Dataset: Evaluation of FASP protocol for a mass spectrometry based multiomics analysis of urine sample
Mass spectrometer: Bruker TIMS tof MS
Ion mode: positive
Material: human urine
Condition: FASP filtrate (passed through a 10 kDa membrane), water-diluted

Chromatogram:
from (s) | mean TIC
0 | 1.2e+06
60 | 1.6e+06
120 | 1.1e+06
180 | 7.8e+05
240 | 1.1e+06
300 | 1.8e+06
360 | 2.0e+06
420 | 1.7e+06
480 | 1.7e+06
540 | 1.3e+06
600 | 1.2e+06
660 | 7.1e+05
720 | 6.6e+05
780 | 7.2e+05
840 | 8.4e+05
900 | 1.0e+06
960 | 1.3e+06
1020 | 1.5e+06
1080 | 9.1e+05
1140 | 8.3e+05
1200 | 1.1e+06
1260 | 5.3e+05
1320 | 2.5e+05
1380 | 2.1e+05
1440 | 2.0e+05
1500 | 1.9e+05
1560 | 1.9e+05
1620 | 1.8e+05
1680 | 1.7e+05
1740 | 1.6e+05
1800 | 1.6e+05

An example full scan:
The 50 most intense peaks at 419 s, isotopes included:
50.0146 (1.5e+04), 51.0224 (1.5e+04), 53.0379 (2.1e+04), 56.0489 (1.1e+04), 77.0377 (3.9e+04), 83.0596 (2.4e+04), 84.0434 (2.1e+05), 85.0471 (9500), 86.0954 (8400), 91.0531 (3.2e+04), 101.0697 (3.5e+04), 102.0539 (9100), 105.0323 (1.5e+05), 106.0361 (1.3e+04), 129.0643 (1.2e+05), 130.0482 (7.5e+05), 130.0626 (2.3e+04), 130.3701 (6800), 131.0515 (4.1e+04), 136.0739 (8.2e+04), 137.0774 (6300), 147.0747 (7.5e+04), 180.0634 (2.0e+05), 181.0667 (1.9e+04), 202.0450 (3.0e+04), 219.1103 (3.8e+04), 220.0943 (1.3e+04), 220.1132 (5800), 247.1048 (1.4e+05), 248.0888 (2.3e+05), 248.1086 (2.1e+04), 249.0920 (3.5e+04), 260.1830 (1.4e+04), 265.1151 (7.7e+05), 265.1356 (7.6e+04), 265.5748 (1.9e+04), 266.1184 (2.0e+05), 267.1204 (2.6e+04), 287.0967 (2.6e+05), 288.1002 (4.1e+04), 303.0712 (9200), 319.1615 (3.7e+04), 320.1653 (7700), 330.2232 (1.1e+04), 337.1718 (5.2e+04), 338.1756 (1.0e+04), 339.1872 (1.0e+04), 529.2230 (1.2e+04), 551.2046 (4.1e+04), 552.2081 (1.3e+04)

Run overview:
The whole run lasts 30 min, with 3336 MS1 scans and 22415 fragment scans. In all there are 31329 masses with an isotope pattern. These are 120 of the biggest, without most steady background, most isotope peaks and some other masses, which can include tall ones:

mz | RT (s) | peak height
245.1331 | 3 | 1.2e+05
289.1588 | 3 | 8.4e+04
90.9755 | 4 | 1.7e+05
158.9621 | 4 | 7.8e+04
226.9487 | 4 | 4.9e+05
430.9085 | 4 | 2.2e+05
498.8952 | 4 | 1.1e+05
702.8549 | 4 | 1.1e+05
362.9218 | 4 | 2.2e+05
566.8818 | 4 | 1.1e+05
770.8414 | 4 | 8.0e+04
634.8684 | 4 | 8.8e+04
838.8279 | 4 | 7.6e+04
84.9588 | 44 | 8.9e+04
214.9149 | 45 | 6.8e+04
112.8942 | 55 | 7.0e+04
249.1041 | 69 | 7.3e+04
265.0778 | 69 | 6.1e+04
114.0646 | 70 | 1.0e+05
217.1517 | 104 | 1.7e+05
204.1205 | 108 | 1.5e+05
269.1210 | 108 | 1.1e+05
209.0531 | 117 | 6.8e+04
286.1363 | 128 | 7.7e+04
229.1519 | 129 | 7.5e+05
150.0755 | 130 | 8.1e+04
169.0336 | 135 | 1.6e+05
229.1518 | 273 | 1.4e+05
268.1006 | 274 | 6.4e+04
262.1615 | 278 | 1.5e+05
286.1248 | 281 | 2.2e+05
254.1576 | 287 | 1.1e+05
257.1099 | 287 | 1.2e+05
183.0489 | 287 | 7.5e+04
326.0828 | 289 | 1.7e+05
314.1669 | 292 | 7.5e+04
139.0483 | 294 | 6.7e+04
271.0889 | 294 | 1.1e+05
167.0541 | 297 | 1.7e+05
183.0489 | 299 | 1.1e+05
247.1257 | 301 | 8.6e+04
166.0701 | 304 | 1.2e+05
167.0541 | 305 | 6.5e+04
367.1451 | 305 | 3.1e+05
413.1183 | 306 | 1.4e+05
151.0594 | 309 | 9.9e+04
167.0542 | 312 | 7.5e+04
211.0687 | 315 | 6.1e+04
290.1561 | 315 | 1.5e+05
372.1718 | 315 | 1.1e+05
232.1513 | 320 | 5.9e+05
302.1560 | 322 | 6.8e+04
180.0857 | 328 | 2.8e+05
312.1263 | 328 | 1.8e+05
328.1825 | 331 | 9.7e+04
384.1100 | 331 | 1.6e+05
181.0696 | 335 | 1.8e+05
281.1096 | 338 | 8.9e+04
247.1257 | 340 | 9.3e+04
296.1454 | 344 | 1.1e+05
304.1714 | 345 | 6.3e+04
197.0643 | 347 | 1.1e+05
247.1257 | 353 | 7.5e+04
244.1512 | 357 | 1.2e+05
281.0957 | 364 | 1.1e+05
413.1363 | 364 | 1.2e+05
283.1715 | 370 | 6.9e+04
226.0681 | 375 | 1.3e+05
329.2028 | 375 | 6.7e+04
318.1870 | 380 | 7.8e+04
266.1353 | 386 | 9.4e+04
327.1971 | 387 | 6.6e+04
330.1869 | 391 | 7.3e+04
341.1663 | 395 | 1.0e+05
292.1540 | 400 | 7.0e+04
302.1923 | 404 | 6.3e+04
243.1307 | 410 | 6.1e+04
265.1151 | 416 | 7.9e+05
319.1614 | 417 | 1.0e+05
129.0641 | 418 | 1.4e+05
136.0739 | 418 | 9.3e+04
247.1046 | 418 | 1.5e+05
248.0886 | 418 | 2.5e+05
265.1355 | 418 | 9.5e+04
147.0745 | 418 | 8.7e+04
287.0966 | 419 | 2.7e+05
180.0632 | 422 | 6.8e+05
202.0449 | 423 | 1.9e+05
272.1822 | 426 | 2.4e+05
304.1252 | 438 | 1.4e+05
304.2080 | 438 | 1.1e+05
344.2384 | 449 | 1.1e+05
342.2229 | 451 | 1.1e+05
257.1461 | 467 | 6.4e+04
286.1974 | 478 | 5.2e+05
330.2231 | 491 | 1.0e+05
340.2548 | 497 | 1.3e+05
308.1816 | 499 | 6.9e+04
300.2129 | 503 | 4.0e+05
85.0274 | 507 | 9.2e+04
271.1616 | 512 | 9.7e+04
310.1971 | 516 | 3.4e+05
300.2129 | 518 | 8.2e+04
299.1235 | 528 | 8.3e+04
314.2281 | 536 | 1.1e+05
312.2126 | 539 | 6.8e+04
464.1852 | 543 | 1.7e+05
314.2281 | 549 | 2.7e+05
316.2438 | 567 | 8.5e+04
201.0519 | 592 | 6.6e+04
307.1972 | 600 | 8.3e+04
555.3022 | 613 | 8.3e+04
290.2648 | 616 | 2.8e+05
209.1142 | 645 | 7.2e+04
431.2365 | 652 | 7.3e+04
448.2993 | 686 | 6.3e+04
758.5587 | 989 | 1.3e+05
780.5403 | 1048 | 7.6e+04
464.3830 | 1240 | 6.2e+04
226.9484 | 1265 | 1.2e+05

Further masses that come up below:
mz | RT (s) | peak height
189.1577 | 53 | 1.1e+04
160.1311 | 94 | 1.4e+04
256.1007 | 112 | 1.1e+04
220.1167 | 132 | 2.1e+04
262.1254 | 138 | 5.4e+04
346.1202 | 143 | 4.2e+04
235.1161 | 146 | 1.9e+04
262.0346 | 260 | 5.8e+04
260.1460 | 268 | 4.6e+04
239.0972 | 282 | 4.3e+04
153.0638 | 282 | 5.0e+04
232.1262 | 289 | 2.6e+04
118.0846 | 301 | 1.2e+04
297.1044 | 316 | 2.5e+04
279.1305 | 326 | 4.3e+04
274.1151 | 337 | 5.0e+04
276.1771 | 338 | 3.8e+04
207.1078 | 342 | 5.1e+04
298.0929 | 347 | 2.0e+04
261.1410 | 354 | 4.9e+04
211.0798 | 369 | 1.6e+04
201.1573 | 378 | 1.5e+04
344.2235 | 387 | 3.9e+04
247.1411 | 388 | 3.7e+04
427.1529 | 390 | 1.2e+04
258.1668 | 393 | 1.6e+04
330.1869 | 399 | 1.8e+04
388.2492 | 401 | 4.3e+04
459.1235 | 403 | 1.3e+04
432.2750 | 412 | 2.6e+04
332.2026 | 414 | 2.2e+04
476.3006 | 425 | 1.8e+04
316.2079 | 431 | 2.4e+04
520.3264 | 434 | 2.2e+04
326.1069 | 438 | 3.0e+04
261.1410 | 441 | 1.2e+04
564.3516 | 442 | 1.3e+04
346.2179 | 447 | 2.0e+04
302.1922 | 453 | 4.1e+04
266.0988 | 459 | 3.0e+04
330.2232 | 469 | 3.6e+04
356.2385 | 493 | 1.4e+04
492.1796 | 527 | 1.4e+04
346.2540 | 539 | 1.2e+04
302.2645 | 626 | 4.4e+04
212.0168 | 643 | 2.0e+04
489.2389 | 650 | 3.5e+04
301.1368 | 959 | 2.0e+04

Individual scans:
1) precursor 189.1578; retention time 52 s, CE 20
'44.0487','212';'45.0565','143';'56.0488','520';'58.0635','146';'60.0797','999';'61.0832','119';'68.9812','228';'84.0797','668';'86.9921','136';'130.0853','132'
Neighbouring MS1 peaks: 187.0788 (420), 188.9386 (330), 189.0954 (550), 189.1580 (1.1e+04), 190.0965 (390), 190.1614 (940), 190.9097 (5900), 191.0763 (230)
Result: C9H20N2O2, [M+H]+: Nepsilon,nepsilon,nepsilon-trimethyllysine or an isomer (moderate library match). C[N+](C)(C)CCCCC(N)C(=O)[O-]. Compound class: Carboxylic acids and derivatives.
Assigned peaks: 84.0797 C5H10N+; 60.0797 C3H10N+; 58.0635 C3H8N+; 56.0488 C3H6N+; 44.0487 C2H6N+

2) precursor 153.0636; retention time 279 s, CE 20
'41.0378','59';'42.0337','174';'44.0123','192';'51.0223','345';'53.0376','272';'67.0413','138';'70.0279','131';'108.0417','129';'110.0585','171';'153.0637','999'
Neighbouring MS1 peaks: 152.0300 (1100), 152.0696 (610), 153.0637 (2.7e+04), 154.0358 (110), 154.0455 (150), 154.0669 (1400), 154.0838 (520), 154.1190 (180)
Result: Best structure, with high confidence: N1-Methyl-2-pyridone-5-carboxamide, Cn1cc(C(N)=O)ccc1=O (C7H8N2O2, [M+H]+).
Assigned peaks: 153.0637 precursor; 110.0585 C6H8NO+ (HNCO lost); 70.0279 C3H4NO+ (C4H5NO lost); 53.0376 C4H5+; 51.0223 C4H3+; 44.0123 CH2NO+; 42.0337 C2H4N+; 41.0378 C3H5+
Possible structures for C7H8N2O2 [M+H]+ (probability): N1-Methyl-2-pyridone-5-carboxamide, Cn1cc(C(N)=O)ccc1=O 0.97; something else 0.03

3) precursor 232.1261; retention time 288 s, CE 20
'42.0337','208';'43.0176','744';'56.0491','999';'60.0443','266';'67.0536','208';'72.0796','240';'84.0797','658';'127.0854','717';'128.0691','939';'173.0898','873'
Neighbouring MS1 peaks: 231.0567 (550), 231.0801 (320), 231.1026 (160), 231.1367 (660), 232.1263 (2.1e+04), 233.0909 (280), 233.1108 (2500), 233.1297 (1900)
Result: Tentatively N-acetylhomocitrulline, CC(=O)NC(CCCCNC(N)=O)C(=O)O or a related isomer (C9H17N3O4, [M+H]+). Likely class: Carboxylic acids and derivatives.
Assigned peaks: 173.0898 C7H13N2O3+ (C2H5NO lost); 128.0691 C6H10NO2+; 127.0854 C6H11N2O+; 84.0797 C5H10N+; 72.0796 C4H10N+; 67.0536 C5H7+; 60.0443 C2H6NO+; 56.0491 C3H6N+; 43.0176 C2H3O+; 42.0337 C2H4N+
Possible structures for C9H17N3O4 [M+H]+ (probability): N-acetylhomocitrulline, CC(=O)NC(CCCCNC(N)=O)C(=O)O 0.41; CC(=O)NC(=O)NCCCCC(N)C(=O)O (in silico) 0.04; something else 0.55

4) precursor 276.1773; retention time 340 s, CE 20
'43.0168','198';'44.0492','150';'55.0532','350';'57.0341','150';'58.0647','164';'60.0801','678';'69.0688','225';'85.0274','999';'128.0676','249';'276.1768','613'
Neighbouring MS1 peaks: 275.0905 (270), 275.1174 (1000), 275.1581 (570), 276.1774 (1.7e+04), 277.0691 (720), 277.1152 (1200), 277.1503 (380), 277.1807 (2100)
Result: CAR 6:0;O, C13H25NO5, [M+H]+; acylcarnitine by its class-specific fragments. Only the carbons, unsaturation and extra oxygens of the chain are known.
Assigned peaks: 276.1768 precursor; 85.0274 C4H5O2+; 69.0688 C5H9+; 60.0801 C3H10N+; 58.0647 C3H8N+; 57.0341 C3H5O+; 55.0532 C4H7+; 44.0492 C2H6N+; 43.0168 C2H3O+

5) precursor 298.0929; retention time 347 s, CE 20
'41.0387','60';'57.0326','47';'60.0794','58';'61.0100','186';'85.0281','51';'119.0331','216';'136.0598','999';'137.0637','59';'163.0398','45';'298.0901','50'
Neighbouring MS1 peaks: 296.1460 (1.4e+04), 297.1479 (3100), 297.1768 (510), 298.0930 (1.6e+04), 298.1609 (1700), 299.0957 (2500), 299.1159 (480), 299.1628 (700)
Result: Tentatively 5'-methylthioadenosine, CSCC1OC(n2cnc3c(N)ncnc32)C(O)C1O or a related isomer (C11H15N5O3S, [M+H]+).
Assigned peaks: 136.0598 C5H6N5+; 119.0331 C5H3N4+; 85.0281 C4H5O2+; 61.0100 C2H5S+; 60.0794 C3H10N+; 57.0326 C3H5O+; 41.0387 C3H5+
Possible structures for C11H15N5O3S [M+H]+ (probability): 5'-methylthioadenosine, CSCC1OC(n2cnc3c(N)ncnc32)C(O)C1O 0.34; CSC1C(O)C(CO)OC1n1cnc2c(N)ncnc21 0.06; something else 0.60

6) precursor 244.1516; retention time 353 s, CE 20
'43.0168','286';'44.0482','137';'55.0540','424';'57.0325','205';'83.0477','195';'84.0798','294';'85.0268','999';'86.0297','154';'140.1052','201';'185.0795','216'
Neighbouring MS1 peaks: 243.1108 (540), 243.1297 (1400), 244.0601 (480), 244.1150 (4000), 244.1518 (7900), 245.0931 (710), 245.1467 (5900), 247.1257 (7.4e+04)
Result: acylcarnitine; CAR 5:1; C12H21NO4; [M+H]+.
Assigned peaks: 185.0795 C9H13O4+ (C3H9N lost); 140.1052 C8H14NO+; 85.0268 C4H5O2+; 84.0798 C5H10N+; 83.0477 C5H7O+; 57.0325 C3H5O+; 55.0540 C4H7+; 44.0482 C2H6N+; 43.0168 C2H3O+

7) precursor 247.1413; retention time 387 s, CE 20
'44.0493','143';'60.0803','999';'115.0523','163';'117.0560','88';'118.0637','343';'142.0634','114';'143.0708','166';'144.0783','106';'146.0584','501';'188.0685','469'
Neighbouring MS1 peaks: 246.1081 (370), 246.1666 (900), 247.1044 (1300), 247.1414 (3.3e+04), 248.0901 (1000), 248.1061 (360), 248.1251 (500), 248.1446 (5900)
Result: [M]+ of C14H19N2O2, probably Hypaphorine, C[N+](C)(C)C(Cc1c[nH]c2ccccc12)C(=O)O.
Assigned peaks: 188.0685 C11H10NO2+ (piece *C(Cc1c[nH]c2ccccc12)C(=O)O); 146.0584 C9H8NO+; 144.0783 C10H10N+; 142.0634 C10H8N+; 118.0637 C8H8N+ (piece *c1c[nH]c2ccccc12); 115.0523 C9H7+; 60.0803 C3H10N+ protonated trimethylamine; 44.0493 C2H6N+
Possible structures for C14H19N2O2 [M]+ (probability): Hypaphorine, C[N+](C)(C)C(Cc1c[nH]c2ccccc12)C(=O)O 0.90; something else 0.10

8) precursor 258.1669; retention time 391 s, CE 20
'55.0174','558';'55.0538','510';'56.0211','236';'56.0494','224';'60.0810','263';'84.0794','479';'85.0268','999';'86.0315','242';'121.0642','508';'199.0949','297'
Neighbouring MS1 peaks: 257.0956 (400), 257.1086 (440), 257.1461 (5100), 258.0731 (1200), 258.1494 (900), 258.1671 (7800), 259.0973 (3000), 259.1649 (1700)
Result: Level 3: CAR 6:1 | C13H23NO4 | [M+H]+.
Assigned peaks: 199.0949 C10H15O4+ (C3H9N lost); 121.0642 C8H9O+; 85.0268 C4H5O2+; 84.0794 C5H10N+; 60.0810 C3H10N+; 56.0494 C3H6N+; 55.0538 C4H7+; 55.0174 C3H3O+

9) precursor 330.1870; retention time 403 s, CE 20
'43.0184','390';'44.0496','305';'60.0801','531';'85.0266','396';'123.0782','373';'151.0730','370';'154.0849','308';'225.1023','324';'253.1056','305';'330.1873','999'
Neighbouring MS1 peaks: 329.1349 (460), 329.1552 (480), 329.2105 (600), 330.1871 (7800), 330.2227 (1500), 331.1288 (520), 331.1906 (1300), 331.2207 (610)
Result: Fragments are those of a acylcarnitine. Mass fits CAR 9:2;O2, C16H27NO6, as [M+H]+.
Assigned peaks: 330.1873 precursor; 253.1056 C13H17O5+; 154.0849 C8H12NO2+; 151.0730 C9H11O2+; 123.0782 C8H11O+; 85.0266 C4H5O2+; 60.0801 C3H10N+; 44.0496 C2H6N+; 43.0184 C2H3O+

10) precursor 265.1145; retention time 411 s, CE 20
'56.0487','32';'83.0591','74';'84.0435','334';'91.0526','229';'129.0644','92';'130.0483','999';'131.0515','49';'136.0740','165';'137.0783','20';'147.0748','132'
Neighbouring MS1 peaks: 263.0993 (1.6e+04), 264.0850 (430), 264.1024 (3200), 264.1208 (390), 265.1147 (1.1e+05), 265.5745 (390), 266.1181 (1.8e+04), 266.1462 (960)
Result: Best structure, with high confidence: Phenylacetylglutamine, NC(=O)CCC(NC(=O)Cc1ccccc1)C(=O)O (C13H16N2O4, [M+H]+). Likely class: Carboxylic acids and derivatives.
Assigned peaks: 147.0748 C5H11N2O3+ (piece *NC(CCC(N)=O)C(=O)O); 136.0740 C8H10NO+ (piece *NC(=O)Cc1ccccc1); 130.0483 C5H8NO3+ (piece *C(CCC(N)=O)C(=O)O); 129.0644 C5H9N2O2+; 91.0526 C7H7+ benzyl/tropylium; 84.0435 C4H6NO+; 83.0591 C4H7N2+
Possible structures for C13H16N2O4 [M+H]+ (probability): Phenylacetylglutamine, NC(=O)CCC(NC(=O)Cc1ccccc1)C(=O)O 0.91; something else 0.09

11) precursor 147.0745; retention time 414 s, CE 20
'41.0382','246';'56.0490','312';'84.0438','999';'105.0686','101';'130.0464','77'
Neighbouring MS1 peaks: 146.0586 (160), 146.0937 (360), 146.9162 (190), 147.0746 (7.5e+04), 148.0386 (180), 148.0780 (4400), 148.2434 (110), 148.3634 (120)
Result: Elutes with scan 10, whose fragments include this mass, so it may be a piece broken off in the ion source. Without that clue: Best structure, with high confidence: Glutamine, NC(=O)CCC(N)C(=O)O (C5H10N2O3, [M+H]+).
Assigned peaks: 84.0438 C4H6NO+ (CH5NO2 lost); 56.0490 C3H6N+ (C2H5NO3 lost); 41.0382 C3H5+
Possible structures for C5H10N2O3 [M+H]+ (probability): Glutamine, NC(=O)CCC(N)C(=O)O 0.94; something else 0.06

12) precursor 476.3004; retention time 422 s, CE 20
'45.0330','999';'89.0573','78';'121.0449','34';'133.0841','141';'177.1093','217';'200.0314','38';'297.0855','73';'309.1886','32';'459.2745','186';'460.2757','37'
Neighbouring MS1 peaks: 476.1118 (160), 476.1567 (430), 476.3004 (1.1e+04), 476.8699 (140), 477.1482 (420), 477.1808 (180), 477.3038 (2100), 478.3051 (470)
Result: [M+NH4]+ of C20H42O11; probably decaethylene glycol, OCCOCCOCCOCCOCCOCCOCCOCCOCCOCCO or a near isomer. Likely class: Organooxygen compounds.
Assigned peaks: 459.2745 C20H43O11+ (NH3 lost); 177.1093 C8H17O4+; 133.0841 C6H13O3+; 45.0330 C2H5O+
Possible structures for C20H42O11 [M+NH4]+ (probability): decaethylene glycol, OCCOCCOCCOCCOCCOCCOCCOCCOCCOCCO 0.49; something else 0.51

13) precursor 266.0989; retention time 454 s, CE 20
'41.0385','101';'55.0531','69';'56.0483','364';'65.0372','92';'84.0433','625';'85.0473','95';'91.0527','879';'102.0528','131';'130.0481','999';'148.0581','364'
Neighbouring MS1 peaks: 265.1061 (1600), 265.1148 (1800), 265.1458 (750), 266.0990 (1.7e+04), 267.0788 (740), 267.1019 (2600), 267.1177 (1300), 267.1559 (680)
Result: Tentatively N-Phenylacetylglutamic acid, O=C(O)CCC(NC(=O)Cc1ccccc1)C(=O)O or a related isomer (C13H15NO5, [M+H]+). Likely class: Carboxylic acids and derivatives.
Assigned peaks: 148.0581 C5H10NO4+; 130.0481 C5H8NO3+; 102.0528 C4H8NO2+; 91.0527 C7H7+; 84.0433 C4H6NO+; 65.0372 C5H5+; 56.0483 C3H6N+; 55.0531 C4H7+; 41.0385 C3H5+
Possible structures for C13H15NO5 [M+H]+ (probability): N-Phenylacetylglutamic acid, O=C(O)CCC(NC(=O)Cc1ccccc1)C(=O)O 0.37; something else 0.63

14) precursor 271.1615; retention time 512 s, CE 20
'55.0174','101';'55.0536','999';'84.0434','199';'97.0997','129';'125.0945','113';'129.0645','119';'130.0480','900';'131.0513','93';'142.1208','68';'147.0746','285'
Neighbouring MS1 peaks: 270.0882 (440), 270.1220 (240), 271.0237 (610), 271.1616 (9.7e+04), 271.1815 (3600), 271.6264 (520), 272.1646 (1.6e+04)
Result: A weak lead: FA 8:1 amide of glutamine, C13H22N2O4, [M+H]+.
Assigned peaks: 147.0746 C5H11N2O3+; 142.1208 C8H16NO+; 130.0480 C5H8NO3+; 129.0645 C5H9N2O2+; 125.0945 C8H13O+; 97.0997 C7H13+; 84.0434 C4H6NO+; 55.0536 C4H7+; 55.0174 C3H3O+

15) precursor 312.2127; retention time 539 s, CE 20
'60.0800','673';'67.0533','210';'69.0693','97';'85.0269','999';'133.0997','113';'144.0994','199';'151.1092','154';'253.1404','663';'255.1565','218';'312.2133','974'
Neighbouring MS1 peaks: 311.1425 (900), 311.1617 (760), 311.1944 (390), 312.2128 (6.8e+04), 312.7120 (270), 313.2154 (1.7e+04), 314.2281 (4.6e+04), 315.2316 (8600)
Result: A weak lead: CAR 10:2, C17H29NO4, [M+H]+.
Assigned peaks: 312.2133 precursor; 255.1565 C14H23O4+ (C3H7N lost); 253.1404 C14H21O4+ (C3H9N lost); 151.1092 C10H15O+; 144.0994 C7H14NO2+; 133.0997 C10H13+; 85.0269 C4H5O2+; 69.0693 C5H9+; 67.0533 C5H7+; 60.0800 C3H10N+

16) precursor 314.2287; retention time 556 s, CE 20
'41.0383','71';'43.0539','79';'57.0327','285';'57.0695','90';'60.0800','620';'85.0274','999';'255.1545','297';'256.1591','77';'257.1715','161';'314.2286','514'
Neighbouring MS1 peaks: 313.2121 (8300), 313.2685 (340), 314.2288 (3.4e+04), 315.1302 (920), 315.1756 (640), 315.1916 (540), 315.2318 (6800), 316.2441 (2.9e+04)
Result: CAR 10:1, C17H31NO4, [M+H]+; acylcarnitine by its class-specific fragments. Double-bond position and branching are not determined.
Assigned peaks: 314.2286 precursor; 257.1715 C14H25O4+ (C3H7N lost); 85.0274 C4H5O2+; 60.0800 C3H10N+; 57.0695 C4H9+; 57.0327 C3H5O+; 43.0539 C3H7+; 41.0383 C3H5+

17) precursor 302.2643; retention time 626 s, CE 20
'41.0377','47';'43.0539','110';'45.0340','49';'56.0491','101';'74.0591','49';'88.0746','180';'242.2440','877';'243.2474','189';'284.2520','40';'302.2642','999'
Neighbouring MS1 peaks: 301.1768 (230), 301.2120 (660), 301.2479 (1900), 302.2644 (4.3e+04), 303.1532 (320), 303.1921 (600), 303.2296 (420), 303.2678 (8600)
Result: Tentatively 3-[dodecyl(2-hydroxyethyl)amino]propanoic acid, CCCCCCCCCCCCN(CCO)CCC(=O)O or a related isomer (C17H35NO3, [M+H]+).
Assigned peaks: 302.2642 precursor; 242.2440 C15H32NO+ (C2H4O2 lost); 88.0746 C4H10NO+; 74.0591 C3H8NO+; 56.0491 C3H6N+; 45.0340 C2H5O+; 43.0539 C3H7+; 41.0377 C3H5+

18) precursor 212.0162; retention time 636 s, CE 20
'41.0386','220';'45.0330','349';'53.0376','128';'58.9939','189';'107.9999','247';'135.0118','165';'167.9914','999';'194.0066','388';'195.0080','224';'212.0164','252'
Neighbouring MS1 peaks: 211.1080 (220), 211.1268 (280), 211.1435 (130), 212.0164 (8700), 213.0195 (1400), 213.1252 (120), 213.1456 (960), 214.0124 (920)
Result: [M+H]+ of C9H9NOS2; best candidate, uncertain: 2-(1,3-benzothiazol-2-ylsulfanyl)ethanol, OCCSc1nc2ccccc2s1.
Assigned peaks: 212.0164 precursor; 194.0066 C9H8NS2+ (H2O lost); 167.9914 C7H6NS2+ (C2H4O lost); 58.9939 C2H3S+; 53.0376 C4H5+; 45.0330 C2H5O+; 41.0386 C3H5+
Possible structures for C9H9NOS2 [M+H]+ (probability): 2-(1,3-benzothiazol-2-ylsulfanyl)ethanol, OCCSc1nc2ccccc2s1 0.61; something else 0.39

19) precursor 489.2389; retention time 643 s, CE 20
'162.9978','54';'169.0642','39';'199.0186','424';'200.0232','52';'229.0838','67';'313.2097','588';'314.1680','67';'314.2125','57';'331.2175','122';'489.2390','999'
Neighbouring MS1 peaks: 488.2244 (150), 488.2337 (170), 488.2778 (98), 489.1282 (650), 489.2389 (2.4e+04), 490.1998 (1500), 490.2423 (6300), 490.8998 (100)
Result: [M+Na]+ of C25H38O8; probably Androsterone glucuronide, CC12CCC3C(CCC4CC(OC5OC(C(=O)O)C(O)C(O)C5O)CCC43C)C1CCC2=O or a near isomer. Likely class: Steroids and steroid derivatives.
Assigned peaks: 489.2390 precursor; 313.2097 C19H30NaO2+; 169.0642 C12H9O+; 162.9978 C6H4NaO4+

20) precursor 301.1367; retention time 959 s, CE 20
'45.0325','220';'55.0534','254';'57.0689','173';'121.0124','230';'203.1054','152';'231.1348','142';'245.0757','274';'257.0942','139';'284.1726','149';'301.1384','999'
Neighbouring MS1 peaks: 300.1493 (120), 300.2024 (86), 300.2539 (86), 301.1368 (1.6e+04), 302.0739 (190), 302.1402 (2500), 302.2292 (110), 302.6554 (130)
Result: [M+Na]+ of C16H22O4; best candidate, uncertain: MEHP, CCCCC(CC)COC(=O)c1ccccc1C(=O)O. A better scan would help confirm this.
Assigned peaks: 301.1384 precursor; 245.0757 C12H14NaO4+ (C4H8 lost); 57.0689 C4H9+; 55.0534 C4H7+; 45.0325 C2H5O+
Possible structures for C16H22O4 [M+Na]+ (probability): MEHP, CCCCC(CC)COC(=O)c1ccccc1C(=O)O 0.59; Diisobutyl phthalate, CC(C)COC(=O)c1ccccc1C(=O)OCC(C)C 0.06; something else 0.35

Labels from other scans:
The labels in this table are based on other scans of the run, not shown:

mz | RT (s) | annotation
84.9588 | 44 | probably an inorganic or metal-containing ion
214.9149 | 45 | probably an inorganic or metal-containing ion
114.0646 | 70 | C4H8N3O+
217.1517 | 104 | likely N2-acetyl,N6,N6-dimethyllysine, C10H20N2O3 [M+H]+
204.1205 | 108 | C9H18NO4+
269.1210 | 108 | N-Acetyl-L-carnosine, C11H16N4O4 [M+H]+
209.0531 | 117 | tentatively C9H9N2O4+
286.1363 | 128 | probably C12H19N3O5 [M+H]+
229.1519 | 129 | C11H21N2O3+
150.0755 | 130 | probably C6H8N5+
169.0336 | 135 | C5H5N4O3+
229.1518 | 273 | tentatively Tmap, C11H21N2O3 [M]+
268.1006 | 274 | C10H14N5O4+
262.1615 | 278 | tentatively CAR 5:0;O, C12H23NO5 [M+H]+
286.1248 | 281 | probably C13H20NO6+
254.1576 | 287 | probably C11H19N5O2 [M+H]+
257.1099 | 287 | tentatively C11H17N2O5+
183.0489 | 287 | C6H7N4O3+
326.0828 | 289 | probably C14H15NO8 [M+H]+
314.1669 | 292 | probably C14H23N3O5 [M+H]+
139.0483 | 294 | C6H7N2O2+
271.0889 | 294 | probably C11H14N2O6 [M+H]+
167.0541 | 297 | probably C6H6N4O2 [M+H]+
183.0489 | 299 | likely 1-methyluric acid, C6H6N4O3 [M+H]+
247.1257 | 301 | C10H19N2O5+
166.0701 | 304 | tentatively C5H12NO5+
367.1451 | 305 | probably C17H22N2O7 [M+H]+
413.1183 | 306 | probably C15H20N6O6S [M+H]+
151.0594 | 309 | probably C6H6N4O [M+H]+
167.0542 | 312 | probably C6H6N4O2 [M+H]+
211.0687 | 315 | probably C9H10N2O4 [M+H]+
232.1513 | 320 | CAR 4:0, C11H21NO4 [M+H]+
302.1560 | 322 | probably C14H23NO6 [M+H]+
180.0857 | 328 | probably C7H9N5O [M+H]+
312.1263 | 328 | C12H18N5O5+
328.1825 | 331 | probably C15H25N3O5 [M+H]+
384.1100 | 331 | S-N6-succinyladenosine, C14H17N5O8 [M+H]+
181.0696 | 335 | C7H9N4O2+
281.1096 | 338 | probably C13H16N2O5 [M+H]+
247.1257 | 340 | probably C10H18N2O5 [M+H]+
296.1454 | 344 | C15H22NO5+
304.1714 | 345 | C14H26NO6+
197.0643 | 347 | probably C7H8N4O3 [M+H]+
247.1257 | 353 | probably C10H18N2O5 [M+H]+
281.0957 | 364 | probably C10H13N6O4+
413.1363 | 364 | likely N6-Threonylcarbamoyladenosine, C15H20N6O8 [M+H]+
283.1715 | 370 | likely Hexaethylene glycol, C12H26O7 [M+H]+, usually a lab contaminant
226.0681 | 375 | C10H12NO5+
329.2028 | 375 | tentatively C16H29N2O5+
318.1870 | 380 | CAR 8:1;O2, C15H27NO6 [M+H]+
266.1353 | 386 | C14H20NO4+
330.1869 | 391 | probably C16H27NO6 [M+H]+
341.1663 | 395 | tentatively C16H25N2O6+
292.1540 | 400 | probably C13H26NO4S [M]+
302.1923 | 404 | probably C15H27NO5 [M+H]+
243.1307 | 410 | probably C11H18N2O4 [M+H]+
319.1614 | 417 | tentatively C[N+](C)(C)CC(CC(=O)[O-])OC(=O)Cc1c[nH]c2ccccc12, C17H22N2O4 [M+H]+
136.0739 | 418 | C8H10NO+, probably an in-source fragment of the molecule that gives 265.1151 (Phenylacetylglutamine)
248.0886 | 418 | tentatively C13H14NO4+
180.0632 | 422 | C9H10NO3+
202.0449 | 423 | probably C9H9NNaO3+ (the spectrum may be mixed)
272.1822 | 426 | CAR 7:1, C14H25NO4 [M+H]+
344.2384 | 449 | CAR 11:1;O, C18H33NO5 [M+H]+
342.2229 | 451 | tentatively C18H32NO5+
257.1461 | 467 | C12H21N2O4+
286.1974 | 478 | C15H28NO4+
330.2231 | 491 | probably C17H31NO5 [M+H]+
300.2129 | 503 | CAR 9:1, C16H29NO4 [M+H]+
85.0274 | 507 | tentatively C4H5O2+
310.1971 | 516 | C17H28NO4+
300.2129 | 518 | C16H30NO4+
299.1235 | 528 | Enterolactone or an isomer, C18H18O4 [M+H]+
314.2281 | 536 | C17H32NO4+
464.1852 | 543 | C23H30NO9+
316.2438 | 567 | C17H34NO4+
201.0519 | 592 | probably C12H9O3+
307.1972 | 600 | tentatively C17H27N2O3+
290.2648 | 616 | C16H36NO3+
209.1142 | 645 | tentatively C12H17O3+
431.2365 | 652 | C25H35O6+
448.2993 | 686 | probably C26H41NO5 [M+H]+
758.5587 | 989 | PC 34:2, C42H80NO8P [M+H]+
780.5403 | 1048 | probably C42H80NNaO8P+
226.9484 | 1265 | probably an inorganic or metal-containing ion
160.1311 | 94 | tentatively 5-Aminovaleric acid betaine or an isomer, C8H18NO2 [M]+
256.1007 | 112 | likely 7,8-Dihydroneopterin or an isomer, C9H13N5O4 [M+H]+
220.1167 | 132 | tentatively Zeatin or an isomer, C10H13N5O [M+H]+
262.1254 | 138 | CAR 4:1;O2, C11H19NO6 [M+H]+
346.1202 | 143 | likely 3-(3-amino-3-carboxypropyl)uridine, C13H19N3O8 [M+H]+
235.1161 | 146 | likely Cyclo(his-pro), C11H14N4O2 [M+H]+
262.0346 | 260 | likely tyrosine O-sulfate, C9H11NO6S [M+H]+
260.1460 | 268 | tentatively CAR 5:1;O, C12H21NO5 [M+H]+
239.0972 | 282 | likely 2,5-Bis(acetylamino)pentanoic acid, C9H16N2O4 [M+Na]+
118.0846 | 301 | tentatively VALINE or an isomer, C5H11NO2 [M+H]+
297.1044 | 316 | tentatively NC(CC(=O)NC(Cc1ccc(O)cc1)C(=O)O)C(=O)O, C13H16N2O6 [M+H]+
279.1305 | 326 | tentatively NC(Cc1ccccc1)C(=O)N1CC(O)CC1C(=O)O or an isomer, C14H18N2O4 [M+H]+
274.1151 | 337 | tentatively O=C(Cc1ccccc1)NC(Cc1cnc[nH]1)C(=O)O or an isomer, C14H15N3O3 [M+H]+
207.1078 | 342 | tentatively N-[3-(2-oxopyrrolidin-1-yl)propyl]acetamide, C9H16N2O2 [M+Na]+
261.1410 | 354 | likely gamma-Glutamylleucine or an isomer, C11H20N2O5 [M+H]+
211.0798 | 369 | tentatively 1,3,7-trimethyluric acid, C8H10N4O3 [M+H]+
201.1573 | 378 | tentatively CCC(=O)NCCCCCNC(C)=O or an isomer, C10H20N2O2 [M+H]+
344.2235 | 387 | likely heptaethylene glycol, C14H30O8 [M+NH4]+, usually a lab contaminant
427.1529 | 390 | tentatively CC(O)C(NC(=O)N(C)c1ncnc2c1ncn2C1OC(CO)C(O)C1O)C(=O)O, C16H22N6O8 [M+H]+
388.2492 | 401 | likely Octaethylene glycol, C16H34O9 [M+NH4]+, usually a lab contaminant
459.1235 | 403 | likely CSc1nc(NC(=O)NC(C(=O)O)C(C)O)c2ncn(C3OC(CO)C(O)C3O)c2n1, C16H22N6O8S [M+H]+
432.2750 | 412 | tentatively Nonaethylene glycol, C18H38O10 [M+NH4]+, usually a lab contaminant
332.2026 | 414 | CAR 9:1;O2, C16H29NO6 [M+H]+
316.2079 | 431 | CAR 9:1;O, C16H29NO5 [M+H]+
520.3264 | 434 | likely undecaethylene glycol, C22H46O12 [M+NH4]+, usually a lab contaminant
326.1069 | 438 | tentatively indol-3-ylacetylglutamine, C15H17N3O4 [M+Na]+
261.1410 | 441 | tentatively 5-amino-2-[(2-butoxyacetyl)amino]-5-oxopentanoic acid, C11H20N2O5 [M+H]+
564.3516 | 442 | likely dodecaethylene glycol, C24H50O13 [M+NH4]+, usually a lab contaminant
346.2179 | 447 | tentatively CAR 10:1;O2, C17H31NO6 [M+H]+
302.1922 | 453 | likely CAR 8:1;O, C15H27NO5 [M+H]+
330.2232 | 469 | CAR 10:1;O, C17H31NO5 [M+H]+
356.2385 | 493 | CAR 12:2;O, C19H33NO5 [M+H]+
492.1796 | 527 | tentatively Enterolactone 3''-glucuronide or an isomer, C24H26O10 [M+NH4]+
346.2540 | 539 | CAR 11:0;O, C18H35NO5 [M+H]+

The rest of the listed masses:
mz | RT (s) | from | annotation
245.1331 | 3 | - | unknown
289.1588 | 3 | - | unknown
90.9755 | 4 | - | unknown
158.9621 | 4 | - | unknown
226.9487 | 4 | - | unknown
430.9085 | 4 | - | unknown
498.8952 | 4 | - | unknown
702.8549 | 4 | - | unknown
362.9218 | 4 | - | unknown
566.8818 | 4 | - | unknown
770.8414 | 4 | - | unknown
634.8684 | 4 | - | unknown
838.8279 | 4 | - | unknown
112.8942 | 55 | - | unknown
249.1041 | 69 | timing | probably [2M+Na]+ of the molecule that gives 114.0646 (C4H7N3O)
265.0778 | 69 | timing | probably [2M+K]+ of the molecule that gives 114.0646 (C4H7N3O)
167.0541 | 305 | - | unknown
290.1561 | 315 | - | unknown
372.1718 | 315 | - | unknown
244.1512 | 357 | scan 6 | CAR 5:1, C12H21NO4 [M+H]+
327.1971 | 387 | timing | probably [M+H]+ of the molecule that gives 344.2235 (likely heptaethylene glycol), usually a lab contaminant
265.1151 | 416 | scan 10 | Phenylacetylglutamine, C13H16N2O4 [M+H]+
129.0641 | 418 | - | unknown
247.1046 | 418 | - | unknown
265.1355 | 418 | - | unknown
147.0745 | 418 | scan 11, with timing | Glutamine, C5H10N2O3 [M+H]+, though it may just be an in-source fragment of the molecule that gives 265.1151 (Phenylacetylglutamine)
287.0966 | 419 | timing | probably [M+Na]+ of the molecule that gives 265.1151 (Phenylacetylglutamine)
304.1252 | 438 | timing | probably [M+H]+ of the molecule that gives 326.1069 (tentatively indol-3-ylacetylglutamine)
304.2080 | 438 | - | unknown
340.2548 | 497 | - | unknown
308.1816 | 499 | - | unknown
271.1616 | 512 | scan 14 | tentatively FA 8:1 amide of glutamine, C13H22N2O4 [M+H]+
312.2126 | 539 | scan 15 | tentatively CAR 10:2, C17H29NO4 [M+H]+
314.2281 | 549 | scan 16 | CAR 10:1, C17H31NO4 [M+H]+
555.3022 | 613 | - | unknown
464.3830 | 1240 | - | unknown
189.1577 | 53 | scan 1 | tentatively Nepsilon,nepsilon,nepsilon-trimethyllysine or an isomer, C9H20N2O2 [M+H]+
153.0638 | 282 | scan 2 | N1-Methyl-2-pyridone-5-carboxamide, C7H8N2O2 [M+H]+
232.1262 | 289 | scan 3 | tentatively N-acetylhomocitrulline or an isomer, C9H17N3O4 [M+H]+
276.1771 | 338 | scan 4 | CAR 6:0;O, C13H25NO5 [M+H]+
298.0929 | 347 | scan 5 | tentatively 5'-methylthioadenosine or an isomer, C11H15N5O3S [M+H]+
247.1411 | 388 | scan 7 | likely Hypaphorine, C14H19N2O2 [M]+
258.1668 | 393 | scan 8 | CAR 6:1, C13H23NO4 [M+H]+
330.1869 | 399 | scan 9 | CAR 9:2;O2, C16H27NO6 [M+H]+
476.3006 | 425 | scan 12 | likely decaethylene glycol or an isomer, C20H42O11 [M+NH4]+, usually a lab contaminant
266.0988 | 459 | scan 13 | tentatively N-Phenylacetylglutamic acid or an isomer, C13H15NO5 [M+H]+
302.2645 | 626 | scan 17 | tentatively 3-[dodecyl(2-hydroxyethyl)amino]propanoic acid or an isomer, C17H35NO3 [M+H]+, usually a lab contaminant
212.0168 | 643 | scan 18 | tentatively 2-(1,3-benzothiazol-2-ylsulfanyl)ethanol, C9H9NOS2 [M+H]+, usually a lab contaminant
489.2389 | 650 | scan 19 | likely Androsterone glucuronide or an isomer, C25H38O8 [M+Na]+
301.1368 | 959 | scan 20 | tentatively MEHP, C16H22O4 [M+Na]+, usually a lab contaminant

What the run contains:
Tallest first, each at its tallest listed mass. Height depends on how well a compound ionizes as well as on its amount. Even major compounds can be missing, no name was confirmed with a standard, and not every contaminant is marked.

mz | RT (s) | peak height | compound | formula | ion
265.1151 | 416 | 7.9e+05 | Phenylacetylglutamine | C13H16N2O4 | [M+H]+
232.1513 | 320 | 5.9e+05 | CAR 4:0 | C11H21NO4 | [M+H]+
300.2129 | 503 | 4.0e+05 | CAR 9:1 | C16H29NO4 | [M+H]+
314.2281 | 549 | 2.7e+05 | CAR 10:1 | C17H31NO4 | [M+H]+
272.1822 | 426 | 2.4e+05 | CAR 7:1 | C14H25NO4 | [M+H]+
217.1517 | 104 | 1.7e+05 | likely N2-acetyl,N6,N6-dimethyllysine | C10H20N2O3 | [M+H]+
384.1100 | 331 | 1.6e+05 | S-N6-succinyladenosine | C14H17N5O8 | [M+H]+
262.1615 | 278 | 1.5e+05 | tentatively CAR 5:0;O | C12H23NO5 | [M+H]+
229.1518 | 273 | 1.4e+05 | tentatively Tmap | C11H21N2O3 | [M]+
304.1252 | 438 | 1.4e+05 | tentatively indol-3-ylacetylglutamine | C15H17N3O4 | probably [M+H]+
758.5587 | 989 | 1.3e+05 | PC 34:2 | C42H80NO8P | [M+H]+
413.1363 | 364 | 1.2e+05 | likely N6-Threonylcarbamoyladenosine | C15H20N6O8 | [M+H]+
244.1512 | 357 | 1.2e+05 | CAR 5:1 | C12H21NO4 | [M+H]+
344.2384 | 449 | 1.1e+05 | CAR 11:1;O | C18H33NO5 | [M+H]+
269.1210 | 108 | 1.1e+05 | N-Acetyl-L-carnosine | C11H16N4O4 | [M+H]+
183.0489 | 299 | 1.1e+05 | likely 1-methyluric acid | C6H6N4O3 | [M+H]+
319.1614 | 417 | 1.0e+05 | tentatively C[N+](C)(C)CC(CC(=O)[O-])OC(=O)Cc1c[nH]c2ccccc12 | C17H22N2O4 | [M+H]+
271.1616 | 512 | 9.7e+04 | tentatively FA 8:1 amide of glutamine | C13H22N2O4 | [M+H]+
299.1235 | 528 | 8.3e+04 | Enterolactone or an isomer | C18H18O4 | [M+H]+
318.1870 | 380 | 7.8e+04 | CAR 8:1;O2 | C15H27NO6 | [M+H]+
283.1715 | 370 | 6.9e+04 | likely Hexaethylene glycol, usually a lab contaminant | C12H26O7 | [M+H]+
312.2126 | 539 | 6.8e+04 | tentatively CAR 10:2 | C17H29NO4 | [M+H]+
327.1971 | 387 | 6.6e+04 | likely heptaethylene glycol, usually a lab contaminant | C14H30O8 | probably [M+H]+
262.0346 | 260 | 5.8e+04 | likely tyrosine O-sulfate | C9H11NO6S | [M+H]+
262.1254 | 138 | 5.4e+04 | CAR 4:1;O2 | C11H19NO6 | [M+H]+
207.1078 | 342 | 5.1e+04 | tentatively N-[3-(2-oxopyrrolidin-1-yl)propyl]acetamide | C9H16N2O2 | [M+Na]+
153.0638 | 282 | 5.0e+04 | N1-Methyl-2-pyridone-5-carboxamide | C7H8N2O2 | [M+H]+
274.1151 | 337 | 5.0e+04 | tentatively O=C(Cc1ccccc1)NC(Cc1cnc[nH]1)C(=O)O or an isomer | C14H15N3O3 | [M+H]+
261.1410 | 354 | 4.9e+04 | likely gamma-Glutamylleucine or an isomer | C11H20N2O5 | [M+H]+
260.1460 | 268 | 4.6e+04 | tentatively CAR 5:1;O | C12H21NO5 | [M+H]+
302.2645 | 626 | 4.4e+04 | tentatively 3-[dodecyl(2-hydroxyethyl)amino]propanoic acid or an isomer, usually a lab contaminant | C17H35NO3 | [M+H]+
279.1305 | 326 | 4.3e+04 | tentatively NC(Cc1ccccc1)C(=O)N1CC(O)CC1C(=O)O or an isomer | C14H18N2O4 | [M+H]+
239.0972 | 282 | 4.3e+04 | likely 2,5-Bis(acetylamino)pentanoic acid | C9H16N2O4 | [M+Na]+
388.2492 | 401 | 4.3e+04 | likely Octaethylene glycol, usually a lab contaminant | C16H34O9 | [M+NH4]+
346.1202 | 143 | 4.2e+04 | likely 3-(3-amino-3-carboxypropyl)uridine | C13H19N3O8 | [M+H]+
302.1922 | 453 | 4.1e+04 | likely CAR 8:1;O | C15H27NO5 | [M+H]+
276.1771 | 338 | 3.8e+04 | CAR 6:0;O | C13H25NO5 | [M+H]+
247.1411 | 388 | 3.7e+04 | likely Hypaphorine | C14H19N2O2 | [M]+
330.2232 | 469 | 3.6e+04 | CAR 10:1;O | C17H31NO5 | [M+H]+
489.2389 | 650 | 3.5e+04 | likely Androsterone glucuronide or an isomer | C25H38O8 | [M+Na]+
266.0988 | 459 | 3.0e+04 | tentatively N-Phenylacetylglutamic acid or an isomer | C13H15NO5 | [M+H]+
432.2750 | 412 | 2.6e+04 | tentatively Nonaethylene glycol, usually a lab contaminant | C18H38O10 | [M+NH4]+
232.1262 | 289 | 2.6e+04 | tentatively N-acetylhomocitrulline or an isomer | C9H17N3O4 | [M+H]+
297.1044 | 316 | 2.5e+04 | tentatively NC(CC(=O)NC(Cc1ccc(O)cc1)C(=O)O)C(=O)O | C13H16N2O6 | [M+H]+
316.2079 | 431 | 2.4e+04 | CAR 9:1;O | C16H29NO5 | [M+H]+
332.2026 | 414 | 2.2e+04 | CAR 9:1;O2 | C16H29NO6 | [M+H]+
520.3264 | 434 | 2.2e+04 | likely undecaethylene glycol, usually a lab contaminant | C22H46O12 | [M+NH4]+
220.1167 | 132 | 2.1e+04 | tentatively Zeatin or an isomer | C10H13N5O | [M+H]+
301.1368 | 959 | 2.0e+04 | tentatively MEHP, usually a lab contaminant | C16H22O4 | [M+Na]+
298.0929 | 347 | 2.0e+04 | tentatively 5'-methylthioadenosine or an isomer | C11H15N5O3S | [M+H]+
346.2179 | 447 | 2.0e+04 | tentatively CAR 10:1;O2 | C17H31NO6 | [M+H]+
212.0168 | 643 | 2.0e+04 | tentatively 2-(1,3-benzothiazol-2-ylsulfanyl)ethanol, usually a lab contaminant | C9H9NOS2 | [M+H]+
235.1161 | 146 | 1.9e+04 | likely Cyclo(his-pro) | C11H14N4O2 | [M+H]+
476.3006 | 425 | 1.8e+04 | likely decaethylene glycol or an isomer, usually a lab contaminant | C20H42O11 | [M+NH4]+
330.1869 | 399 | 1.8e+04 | CAR 9:2;O2 | C16H27NO6 | [M+H]+
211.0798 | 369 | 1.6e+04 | tentatively 1,3,7-trimethyluric acid | C8H10N4O3 | [M+H]+
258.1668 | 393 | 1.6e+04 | CAR 6:1 | C13H23NO4 | [M+H]+
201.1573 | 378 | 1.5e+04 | tentatively CCC(=O)NCCCCCNC(C)=O or an isomer | C10H20N2O2 | [M+H]+
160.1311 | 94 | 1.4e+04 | tentatively 5-Aminovaleric acid betaine or an isomer | C8H18NO2 | [M]+
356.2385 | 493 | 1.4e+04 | CAR 12:2;O | C19H33NO5 | [M+H]+
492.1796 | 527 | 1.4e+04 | tentatively Enterolactone 3''-glucuronide or an isomer | C24H26O10 | [M+NH4]+
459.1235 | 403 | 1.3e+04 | likely CSc1nc(NC(=O)NC(C(=O)O)C(C)O)c2ncn(C3OC(CO)C(O)C3O)c2n1 | C16H22N6O8S | [M+H]+
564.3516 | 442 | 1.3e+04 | likely dodecaethylene glycol, usually a lab contaminant | C24H50O13 | [M+NH4]+
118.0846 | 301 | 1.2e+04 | tentatively VALINE or an isomer | C5H11NO2 | [M+H]+
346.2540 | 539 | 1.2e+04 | CAR 11:0;O | C18H35NO5 | [M+H]+
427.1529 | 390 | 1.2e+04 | tentatively CC(O)C(NC(=O)N(C)c1ncnc2c1ncn2C1OC(CO)C(O)C1O)C(=O)O | C16H22N6O8 | [M+H]+
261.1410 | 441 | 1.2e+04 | tentatively 5-amino-2-[(2-butoxyacetyl)amino]-5-oxopentanoic acid | C11H20N2O5 | [M+H]+
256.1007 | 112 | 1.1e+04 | likely 7,8-Dihydroneopterin or an isomer | C9H13N5O4 | [M+H]+
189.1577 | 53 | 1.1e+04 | tentatively Nepsilon,nepsilon,nepsilon-trimethyllysine or an isomer | C9H20N2O2 | [M+H]+